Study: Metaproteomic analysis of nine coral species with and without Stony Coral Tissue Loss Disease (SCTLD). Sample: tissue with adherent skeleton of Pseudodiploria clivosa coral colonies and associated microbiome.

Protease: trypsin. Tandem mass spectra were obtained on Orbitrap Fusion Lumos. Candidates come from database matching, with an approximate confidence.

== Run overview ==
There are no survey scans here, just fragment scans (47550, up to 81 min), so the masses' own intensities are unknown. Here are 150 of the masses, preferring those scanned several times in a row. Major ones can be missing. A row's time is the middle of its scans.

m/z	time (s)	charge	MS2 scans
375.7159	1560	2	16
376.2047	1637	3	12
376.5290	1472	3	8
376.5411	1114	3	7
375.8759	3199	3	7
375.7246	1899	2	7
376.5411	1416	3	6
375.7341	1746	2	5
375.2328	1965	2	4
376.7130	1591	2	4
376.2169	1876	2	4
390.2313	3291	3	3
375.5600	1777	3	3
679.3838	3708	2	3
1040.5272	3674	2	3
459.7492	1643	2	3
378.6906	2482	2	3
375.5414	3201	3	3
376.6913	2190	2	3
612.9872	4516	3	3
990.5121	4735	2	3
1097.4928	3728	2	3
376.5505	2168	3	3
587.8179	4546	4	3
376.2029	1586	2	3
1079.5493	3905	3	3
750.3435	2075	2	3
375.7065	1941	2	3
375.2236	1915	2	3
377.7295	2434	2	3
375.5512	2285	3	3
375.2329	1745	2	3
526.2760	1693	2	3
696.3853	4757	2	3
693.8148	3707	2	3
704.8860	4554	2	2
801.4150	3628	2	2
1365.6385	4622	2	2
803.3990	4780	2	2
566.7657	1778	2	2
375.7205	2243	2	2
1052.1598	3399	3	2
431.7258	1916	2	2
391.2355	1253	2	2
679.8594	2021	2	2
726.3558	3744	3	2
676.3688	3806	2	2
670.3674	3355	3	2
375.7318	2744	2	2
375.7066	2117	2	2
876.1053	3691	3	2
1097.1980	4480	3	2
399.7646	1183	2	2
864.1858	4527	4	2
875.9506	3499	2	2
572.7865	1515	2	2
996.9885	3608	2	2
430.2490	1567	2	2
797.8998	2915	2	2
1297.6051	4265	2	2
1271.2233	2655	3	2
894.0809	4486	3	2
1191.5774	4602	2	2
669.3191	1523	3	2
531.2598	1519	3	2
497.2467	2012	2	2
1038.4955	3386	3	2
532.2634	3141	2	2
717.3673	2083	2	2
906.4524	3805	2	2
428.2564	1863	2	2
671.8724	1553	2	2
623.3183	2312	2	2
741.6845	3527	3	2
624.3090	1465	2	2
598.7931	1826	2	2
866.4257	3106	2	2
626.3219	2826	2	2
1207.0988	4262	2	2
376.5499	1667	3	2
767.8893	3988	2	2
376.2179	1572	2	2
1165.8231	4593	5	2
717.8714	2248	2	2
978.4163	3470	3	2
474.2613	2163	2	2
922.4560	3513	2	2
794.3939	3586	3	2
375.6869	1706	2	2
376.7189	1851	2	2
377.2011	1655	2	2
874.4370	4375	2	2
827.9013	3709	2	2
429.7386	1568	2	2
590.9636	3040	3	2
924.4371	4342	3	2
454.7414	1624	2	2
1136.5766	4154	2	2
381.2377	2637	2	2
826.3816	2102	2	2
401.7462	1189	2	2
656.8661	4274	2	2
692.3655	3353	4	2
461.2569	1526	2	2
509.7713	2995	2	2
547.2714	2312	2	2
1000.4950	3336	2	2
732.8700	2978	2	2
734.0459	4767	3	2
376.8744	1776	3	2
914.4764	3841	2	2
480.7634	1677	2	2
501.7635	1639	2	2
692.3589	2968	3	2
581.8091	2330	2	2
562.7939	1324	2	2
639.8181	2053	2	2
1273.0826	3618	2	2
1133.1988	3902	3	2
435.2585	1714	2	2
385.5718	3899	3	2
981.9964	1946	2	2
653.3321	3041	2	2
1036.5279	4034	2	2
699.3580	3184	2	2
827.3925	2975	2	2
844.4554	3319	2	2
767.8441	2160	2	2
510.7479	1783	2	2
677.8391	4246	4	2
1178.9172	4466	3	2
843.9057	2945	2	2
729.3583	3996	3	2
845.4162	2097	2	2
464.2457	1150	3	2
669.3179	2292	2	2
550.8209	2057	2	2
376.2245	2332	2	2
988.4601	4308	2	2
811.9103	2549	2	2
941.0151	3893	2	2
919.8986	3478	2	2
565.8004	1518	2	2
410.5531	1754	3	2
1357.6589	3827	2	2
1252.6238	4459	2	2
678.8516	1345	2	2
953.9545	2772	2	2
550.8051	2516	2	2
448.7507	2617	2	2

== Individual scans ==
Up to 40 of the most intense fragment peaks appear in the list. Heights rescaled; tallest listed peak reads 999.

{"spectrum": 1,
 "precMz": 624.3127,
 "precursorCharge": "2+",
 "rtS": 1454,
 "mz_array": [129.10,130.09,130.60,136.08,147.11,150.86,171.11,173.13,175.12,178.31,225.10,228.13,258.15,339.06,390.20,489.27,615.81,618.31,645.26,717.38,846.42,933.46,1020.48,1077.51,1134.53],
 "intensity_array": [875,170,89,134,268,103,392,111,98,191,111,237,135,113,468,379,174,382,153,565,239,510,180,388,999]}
Best match: IGGSSEVEVNEK
Assignment confidence: 99%
Other candidates: nothing close
Assignments:
y1: 147.11
y3: 390.20
y4: 489.27
y5: 618.31
y6: 717.38
y7: 846.42
y8: 933.46
y9: 1020.48
y10: 1077.51
y11: 1134.53
b2: 171.11
b3: 228.13
y1-H2O: 129.10
y1-NH3: 130.09
y2-H2O: 258.15

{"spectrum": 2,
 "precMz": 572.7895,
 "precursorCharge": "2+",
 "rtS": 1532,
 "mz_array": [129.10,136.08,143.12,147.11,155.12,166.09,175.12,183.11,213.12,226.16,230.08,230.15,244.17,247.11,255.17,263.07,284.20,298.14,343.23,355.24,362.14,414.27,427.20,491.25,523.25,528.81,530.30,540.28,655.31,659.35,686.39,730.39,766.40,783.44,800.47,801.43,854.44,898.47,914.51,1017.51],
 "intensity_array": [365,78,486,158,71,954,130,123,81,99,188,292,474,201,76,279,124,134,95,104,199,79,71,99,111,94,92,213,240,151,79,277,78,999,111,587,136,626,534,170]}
Best match: VM[+15.9949]DPNTNLPK
Assignment confidence: 99%
Other candidates: nothing close
Assignments:
y1: 147.11
y2: 244.17
y6: 686.39
y7: 783.44
y8: 898.47
y9^2: 523.25
b2: 247.11
b3: 362.14
y1-H2O: 129.10
y2-H2O: 226.16
y7-NH3: 766.40
y9-CH4SO^2: 491.25
b2-CH4SO: 183.11
b3-CH4SO: 298.14
int. PNTN: 427.20
int. PNTNL: 540.28

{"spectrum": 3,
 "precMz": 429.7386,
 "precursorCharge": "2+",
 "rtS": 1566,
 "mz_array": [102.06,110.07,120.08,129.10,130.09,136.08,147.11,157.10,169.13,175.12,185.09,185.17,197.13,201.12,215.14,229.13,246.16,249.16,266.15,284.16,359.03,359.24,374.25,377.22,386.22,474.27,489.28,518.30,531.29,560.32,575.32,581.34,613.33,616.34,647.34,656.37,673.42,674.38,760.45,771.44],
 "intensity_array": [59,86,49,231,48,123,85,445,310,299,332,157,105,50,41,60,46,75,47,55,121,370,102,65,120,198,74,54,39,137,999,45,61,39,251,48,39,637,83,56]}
Best match: SPVTN[+0.9840]IAR
Assignment confidence: 99%
Other candidates: nothing close
Assignments:
y1: 175.12
y2: 246.16
y3: 359.24
y4: 474.27
y5: 575.32
y6: 674.38
y7: 771.44
y7^2: 386.22
b2: 185.09
b3: 284.16
y2-NH3: 229.13
y6-H2O: 656.37
y7-H2O^2: 377.22
b3-H2O: 266.15
a2: 157.10
int. PV-CO: 169.13
int. PV: 197.13
int. VT: 201.12

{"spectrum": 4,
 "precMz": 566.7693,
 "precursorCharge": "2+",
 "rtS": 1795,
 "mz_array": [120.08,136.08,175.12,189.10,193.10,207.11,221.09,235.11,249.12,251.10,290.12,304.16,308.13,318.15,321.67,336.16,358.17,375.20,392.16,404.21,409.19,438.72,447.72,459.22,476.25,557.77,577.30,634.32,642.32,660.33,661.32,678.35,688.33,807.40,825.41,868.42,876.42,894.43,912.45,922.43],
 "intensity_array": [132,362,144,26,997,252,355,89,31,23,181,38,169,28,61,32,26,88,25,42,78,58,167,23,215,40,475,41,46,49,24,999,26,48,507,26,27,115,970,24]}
Best match: GYSFTTTAER
Assignment confidence: 99%
Other candidates: nothing close
Assignments:
y1: 175.12
y2: 304.16
y3: 375.20
y4: 476.25
y5: 577.30
y6: 678.35
y7: 825.41
y8: 912.45
b2: 221.09
b3: 308.13
y3-NH3: 358.17
y4-NH3: 459.22
y6-H2O: 660.33
y6-NH3: 661.32
y7-H2O: 807.40
y7-H2O^2: 404.21
y8-H2O: 894.43
y8-H2O^2: 447.72
b3-H2O: 290.12
a2: 193.10
prec-H2O^2: 557.77
int. SF-CO: 207.11
int. SF: 235.11
int. FT: 249.12
int. YS: 251.10
int. SFT-H2O: 318.15
int. SFT: 336.16
immonium F: 120.08
immonium Y: 136.08

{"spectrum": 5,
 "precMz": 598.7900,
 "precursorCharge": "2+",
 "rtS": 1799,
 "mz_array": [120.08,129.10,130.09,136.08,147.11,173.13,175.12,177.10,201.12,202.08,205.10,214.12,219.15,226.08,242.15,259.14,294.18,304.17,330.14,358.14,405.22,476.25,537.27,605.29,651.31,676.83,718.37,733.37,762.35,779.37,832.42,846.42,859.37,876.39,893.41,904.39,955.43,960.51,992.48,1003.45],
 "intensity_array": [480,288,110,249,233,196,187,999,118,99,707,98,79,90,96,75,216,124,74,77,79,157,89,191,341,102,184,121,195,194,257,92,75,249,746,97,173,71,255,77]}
Best match: GFVNQNNEFK
Assignment confidence: 99%
Other candidates: nothing close
Assignments:
y1: 147.11
y2: 294.18
y4: 537.27
y5: 651.31
y6: 779.37
y7: 893.41
y8: 992.48
b2: 205.10
b3: 304.17
y1-H2O: 129.10
y1-NH3: 130.09
y3-H2O: 405.22
y6-NH3: 762.35
y7-NH3: 876.39
a2: 177.10
int. VN: 214.12
int. NNE: 358.14
immonium F: 120.08

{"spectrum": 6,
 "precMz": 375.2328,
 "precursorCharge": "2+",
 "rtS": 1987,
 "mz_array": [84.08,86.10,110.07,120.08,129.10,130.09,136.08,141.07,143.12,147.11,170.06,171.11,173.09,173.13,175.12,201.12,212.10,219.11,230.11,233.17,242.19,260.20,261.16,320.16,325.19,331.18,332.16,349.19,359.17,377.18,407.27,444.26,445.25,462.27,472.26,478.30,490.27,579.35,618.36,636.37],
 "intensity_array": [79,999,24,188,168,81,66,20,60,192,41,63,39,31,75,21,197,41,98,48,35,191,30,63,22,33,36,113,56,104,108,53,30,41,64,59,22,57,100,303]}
Best match: IGTAFLK
Assignment confidence: 99%
Other candidates: nothing close
Assignments:
y1: 147.11
y2: 260.20
y3: 407.27
y4: 478.30
y5: 579.35
y6: 636.37
b2: 171.11
b5: 490.27
y1-H2O: 129.10
y1-NH3: 130.09
y2-H2O: 242.19
y6-H2O: 618.36
b4-H2O: 325.19
b5-H2O: 472.26
a2: 143.12
a5: 462.27
int. TA: 173.09
int. GTA-H2O: 212.10
int. AF: 219.11
int. GTA: 230.11
int. FL-CO: 233.17
int. FL: 261.16
int. TAF: 320.16
int. GTAF: 377.18
immonium K-NH3: 84.08
immonium L/I: 86.10
immonium F: 120.08

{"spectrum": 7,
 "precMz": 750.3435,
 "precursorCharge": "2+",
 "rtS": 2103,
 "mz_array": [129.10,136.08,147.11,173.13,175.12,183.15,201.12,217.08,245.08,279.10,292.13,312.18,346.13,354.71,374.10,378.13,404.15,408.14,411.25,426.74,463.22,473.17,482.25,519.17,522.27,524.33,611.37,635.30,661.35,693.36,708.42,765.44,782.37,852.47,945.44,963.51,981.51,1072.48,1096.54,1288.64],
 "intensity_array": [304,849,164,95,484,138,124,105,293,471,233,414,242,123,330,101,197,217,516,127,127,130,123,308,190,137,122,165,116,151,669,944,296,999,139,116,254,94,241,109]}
Best match: [-17.0265]-QEYDESGPSIVHR
Assignment confidence: 99%
Other candidates: nothing close
Assignments:
y1: 175.12
y2: 312.18
y3: 411.25
y4: 524.33
y5: 611.37
y6: 708.42
y6^2: 354.71
y7: 765.44
y8: 852.47
y8^2: 426.74
y9: 981.51
y10: 1096.54
b3: 404.15
b4: 519.17
y9-H2O: 963.51
y9-H2O^2: 482.25
int. SI-CO: 173.13
int. SI: 201.12
int. ES: 217.08
int. DE: 245.08
int. YD: 279.10
int. EYD: 408.14
immonium Y: 136.08

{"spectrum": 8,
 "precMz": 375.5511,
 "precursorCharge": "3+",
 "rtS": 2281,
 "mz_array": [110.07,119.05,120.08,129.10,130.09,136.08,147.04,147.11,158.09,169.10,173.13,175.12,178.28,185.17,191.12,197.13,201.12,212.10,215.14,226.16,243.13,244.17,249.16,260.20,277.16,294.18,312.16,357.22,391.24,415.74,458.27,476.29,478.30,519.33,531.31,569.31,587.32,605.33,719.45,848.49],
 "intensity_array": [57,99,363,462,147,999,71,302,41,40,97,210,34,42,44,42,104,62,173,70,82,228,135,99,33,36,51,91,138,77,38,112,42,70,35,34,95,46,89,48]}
Best match: YLESIKFPK
Assignment confidence: 99%
Other candidates: nothing close
Assignments:
y1: 147.11
y2: 244.17
y3: 391.24
y4: 519.33
y6: 719.45
y7: 848.49
b2: 277.16
y1-H2O: 129.10
y1-NH3: 130.09
y2-H2O: 226.16
y7-H2O^2: 415.74
a2: 249.16
int. SI-CO: 173.13
int. SI: 201.12
int. LE-CO: 215.14
int. LE: 243.13
int. SIKF: 476.29
immonium F: 120.08
immonium Y: 136.08

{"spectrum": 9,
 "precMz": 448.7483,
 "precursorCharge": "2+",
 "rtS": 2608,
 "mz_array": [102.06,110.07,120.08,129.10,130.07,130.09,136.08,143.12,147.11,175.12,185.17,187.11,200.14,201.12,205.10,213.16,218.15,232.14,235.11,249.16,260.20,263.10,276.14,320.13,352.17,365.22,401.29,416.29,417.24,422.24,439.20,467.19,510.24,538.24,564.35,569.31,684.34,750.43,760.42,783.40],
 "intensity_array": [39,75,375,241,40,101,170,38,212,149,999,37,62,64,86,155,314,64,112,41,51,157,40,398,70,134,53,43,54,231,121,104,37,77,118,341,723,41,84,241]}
Best match: LVDFGFAK
Assignment confidence: 50%
Other candidates: IVDFGFAK [50%]
Assignments (top candidate):
y1: 147.11
y2: 218.15
y3: 365.22
y4: 422.24
y5: 569.31
y6: 684.34
y7: 783.40
b2: 213.16
y1-H2O: 129.10
y1-NH3: 130.09
y2-H2O: 200.14
y2-NH3: 201.12
a2: 185.17
int. FG: 205.10
int. DF-CO: 235.11
int. DF: 263.10
int. GFA: 276.14
int. DFG: 320.13
int. FGF: 352.17
int. DFGF: 467.19
immonium F: 120.08

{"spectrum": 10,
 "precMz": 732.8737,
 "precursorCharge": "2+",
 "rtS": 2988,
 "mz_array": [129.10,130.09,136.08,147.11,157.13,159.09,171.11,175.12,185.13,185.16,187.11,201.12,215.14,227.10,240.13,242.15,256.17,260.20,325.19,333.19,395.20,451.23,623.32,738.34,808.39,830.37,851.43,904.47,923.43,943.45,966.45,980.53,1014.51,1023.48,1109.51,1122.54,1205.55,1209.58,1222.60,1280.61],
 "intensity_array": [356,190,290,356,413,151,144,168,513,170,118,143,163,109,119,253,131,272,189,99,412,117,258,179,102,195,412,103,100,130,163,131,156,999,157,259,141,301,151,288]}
Best match: ALEHYTDIFDIK
Assignment confidence: 99%
Other candidates: nothing close
Assignments:
y1: 147.11
y2: 260.20
y8: 1014.51
y10: 1280.61
b2: 185.13
b4: 451.23
b7: 830.37
b8: 943.45
b10: 1205.55
y1-H2O: 129.10
y1-NH3: 130.09
a2: 157.13
immonium Y: 136.08

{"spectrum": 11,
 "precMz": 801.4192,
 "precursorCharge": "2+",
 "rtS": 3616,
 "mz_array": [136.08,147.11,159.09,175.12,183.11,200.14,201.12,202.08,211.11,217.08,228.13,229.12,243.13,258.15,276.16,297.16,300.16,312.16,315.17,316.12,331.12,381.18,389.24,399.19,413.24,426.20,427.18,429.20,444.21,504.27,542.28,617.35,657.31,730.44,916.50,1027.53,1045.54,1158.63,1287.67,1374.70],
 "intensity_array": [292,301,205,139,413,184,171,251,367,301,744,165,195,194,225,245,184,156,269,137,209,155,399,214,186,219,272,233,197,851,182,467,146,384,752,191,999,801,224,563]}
Best match: LNSELEDALIDLEK
Assignment confidence: 99%
Other candidates: nothing close
Assignments:
y1: 147.11
y2: 276.16
y3: 389.24
y4: 504.27
y5: 617.35
y6: 730.44
y8: 916.50
y9: 1045.54
y10: 1158.63
y11: 1287.67
y12: 1374.70
b2: 228.13
b3: 315.17
b4: 444.21
y2-H2O: 258.15
y9-H2O: 1027.53
b2-NH3: 211.11
b3-H2O: 297.16
b4-H2O: 426.20
b4-NH3: 427.18
a2: 200.14
int. ID-CO: 201.12
int. NS: 202.08
int. SE: 217.08
int. ID: 229.12
int. EL: 243.13
int. DAL: 300.16
int. EDA: 316.12
int. NSE: 331.12
int. DALI: 413.24
int. LEDA: 429.20

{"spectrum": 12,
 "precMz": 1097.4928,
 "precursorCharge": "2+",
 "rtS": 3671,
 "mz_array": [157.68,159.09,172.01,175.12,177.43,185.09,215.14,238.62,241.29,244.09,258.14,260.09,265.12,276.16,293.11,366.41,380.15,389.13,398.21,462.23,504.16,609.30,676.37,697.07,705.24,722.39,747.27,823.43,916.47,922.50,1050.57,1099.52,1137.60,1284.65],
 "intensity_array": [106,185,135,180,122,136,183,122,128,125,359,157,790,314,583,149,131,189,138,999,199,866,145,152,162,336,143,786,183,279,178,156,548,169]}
Best match: YESGDEDNFSQVTLFWEK
Assignment confidence: 90%
Other candidates: nothing close
Assignments:
y2: 276.16
y3: 462.23
y4: 609.30
y5: 722.39
y6: 823.43
y7: 922.50
y8: 1050.57
y9: 1137.60
y10: 1284.65
b2: 293.11
b3: 380.15
y2-H2O: 258.14
a2: 265.12
int. TL: 215.14
int. SGD: 260.09
int. ESGD: 389.13
immonium W: 159.09

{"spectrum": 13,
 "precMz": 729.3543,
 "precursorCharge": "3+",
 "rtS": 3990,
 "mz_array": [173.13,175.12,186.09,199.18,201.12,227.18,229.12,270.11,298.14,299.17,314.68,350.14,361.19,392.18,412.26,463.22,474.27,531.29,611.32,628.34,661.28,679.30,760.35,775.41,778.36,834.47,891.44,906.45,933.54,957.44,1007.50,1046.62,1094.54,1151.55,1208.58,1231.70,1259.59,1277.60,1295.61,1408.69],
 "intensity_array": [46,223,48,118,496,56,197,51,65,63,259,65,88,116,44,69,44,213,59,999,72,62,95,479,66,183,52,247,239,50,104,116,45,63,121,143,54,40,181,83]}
Best match: DLYAN[+0.9840]TVLSGGSTMFPGIADR
Assignment confidence: 95%
Other candidates: nothing close
Assignments:
y1: 175.12
y3: 361.19
y4: 474.27
y5: 531.29
y6: 628.34
y6^2: 314.68
y7: 775.41
y8: 906.45
y9: 1007.50
y10: 1094.54
y11: 1151.55
y12: 1208.58
y13: 1295.61
y14: 1408.69
b2: 229.12
b3: 392.18
b4: 463.22
b6: 679.30
b7: 778.36
b8: 891.44
y6-NH3: 611.32
y13-H2O: 1277.60
b6-H2O: 661.28
b7-H2O: 760.35
a2: 201.12
int. YAN[+0.9840]: 350.14

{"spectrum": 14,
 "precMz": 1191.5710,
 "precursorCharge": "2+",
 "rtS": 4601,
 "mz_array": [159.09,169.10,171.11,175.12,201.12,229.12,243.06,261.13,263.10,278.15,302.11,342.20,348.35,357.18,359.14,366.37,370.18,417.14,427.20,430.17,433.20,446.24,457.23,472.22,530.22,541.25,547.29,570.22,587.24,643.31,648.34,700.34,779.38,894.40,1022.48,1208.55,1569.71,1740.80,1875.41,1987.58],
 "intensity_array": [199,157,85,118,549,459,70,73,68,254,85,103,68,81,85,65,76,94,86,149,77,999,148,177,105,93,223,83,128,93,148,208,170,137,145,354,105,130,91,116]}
Best match: DLLDWGLDFVWQDMTTPAMK
Assignment confidence: 90%
Other candidates: nothing close
Assignments:
y2: 278.15
y4: 446.24
y5: 547.29
y6: 648.34
y7: 779.38
y8: 894.40
y9: 1022.48
y10: 1208.55
y13: 1569.71
b2: 229.12
b3: 342.20
b4: 457.23
b5: 643.31
b6: 700.34
y2-NH3: 261.13
a2: 201.12
int. PA: 169.10
int. GL: 171.11
int. DF: 263.10
int. DW: 302.11
int. DWG: 359.14
int. WQD: 430.17
int. LDWG: 472.22
immonium W: 159.09

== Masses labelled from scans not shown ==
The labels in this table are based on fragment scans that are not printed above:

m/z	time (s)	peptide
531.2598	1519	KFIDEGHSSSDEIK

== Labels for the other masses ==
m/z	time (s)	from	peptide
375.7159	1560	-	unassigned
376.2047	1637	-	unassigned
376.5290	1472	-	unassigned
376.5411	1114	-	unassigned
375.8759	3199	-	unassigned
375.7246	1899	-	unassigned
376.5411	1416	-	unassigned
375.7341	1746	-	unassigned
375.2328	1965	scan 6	IGTAFLK
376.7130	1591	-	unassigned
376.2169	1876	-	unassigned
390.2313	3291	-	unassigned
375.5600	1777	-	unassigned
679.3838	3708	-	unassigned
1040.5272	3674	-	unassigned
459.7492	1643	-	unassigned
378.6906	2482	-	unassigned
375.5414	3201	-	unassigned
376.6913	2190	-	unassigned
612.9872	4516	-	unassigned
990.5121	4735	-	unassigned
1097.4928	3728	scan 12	YESGDEDNFSQVTLFWEK
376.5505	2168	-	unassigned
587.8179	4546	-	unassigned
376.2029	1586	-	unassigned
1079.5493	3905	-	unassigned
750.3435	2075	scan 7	[-17.0265]-QEYDESGPSIVHR
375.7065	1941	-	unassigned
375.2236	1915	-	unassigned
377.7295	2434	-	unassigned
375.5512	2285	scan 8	YLESIKFPK
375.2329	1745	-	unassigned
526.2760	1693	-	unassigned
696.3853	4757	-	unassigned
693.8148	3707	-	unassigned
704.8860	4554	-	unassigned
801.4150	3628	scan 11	LNSELEDALIDLEK
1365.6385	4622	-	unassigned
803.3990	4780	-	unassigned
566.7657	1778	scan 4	GYSFTTTAER
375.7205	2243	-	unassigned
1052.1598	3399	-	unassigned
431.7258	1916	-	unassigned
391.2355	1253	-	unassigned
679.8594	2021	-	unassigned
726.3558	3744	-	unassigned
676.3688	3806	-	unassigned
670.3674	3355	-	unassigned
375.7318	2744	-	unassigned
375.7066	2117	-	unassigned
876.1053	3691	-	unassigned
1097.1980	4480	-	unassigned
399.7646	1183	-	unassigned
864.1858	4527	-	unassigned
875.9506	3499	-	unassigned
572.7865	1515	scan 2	VM[+15.9949]DPNTNLPK
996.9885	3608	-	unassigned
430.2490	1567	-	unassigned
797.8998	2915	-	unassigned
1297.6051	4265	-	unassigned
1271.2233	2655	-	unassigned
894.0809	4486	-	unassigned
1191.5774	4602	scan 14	DLLDWGLDFVWQDMTTPAMK
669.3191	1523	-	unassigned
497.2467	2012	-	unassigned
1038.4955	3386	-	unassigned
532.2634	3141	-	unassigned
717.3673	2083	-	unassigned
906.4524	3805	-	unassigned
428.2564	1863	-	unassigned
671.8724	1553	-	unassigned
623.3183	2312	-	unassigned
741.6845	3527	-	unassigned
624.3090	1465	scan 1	IGGSSEVEVNEK
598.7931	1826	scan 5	GFVNQNNEFK
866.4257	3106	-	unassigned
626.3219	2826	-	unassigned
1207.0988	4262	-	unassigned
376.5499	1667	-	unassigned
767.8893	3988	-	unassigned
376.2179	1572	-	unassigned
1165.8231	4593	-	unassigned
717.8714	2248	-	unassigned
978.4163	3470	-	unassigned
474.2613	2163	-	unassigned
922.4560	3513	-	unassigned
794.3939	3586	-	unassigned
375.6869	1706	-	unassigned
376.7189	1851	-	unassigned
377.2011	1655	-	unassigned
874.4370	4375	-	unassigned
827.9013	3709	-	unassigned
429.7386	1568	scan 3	SPVTN[+0.9840]IAR
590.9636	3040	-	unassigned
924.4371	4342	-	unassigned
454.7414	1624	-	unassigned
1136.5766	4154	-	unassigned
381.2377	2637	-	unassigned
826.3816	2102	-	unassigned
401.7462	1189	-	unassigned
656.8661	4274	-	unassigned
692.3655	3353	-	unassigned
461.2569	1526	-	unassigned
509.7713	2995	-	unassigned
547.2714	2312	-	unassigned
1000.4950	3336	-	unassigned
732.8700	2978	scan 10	ALEHYTDIFDIK
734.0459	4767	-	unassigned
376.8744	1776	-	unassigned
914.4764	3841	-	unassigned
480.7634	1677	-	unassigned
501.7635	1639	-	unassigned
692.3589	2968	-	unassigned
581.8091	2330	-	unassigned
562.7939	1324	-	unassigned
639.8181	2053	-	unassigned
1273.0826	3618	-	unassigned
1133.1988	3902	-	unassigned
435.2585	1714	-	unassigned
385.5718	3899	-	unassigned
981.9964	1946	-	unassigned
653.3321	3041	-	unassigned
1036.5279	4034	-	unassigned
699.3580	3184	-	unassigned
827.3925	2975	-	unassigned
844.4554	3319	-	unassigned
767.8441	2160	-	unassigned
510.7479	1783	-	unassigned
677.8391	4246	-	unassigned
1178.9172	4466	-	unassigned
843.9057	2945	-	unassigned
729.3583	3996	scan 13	DLYAN[+0.9840]TVLSGGSTMFPGIADR
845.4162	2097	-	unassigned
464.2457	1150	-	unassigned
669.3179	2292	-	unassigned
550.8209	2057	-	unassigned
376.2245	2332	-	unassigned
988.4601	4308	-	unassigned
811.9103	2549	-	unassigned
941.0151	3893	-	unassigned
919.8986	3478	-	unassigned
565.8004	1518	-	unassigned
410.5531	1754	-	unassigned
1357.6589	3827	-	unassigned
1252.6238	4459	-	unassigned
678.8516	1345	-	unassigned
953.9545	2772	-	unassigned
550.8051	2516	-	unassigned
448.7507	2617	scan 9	LVDFGFAK (I or L uncertain)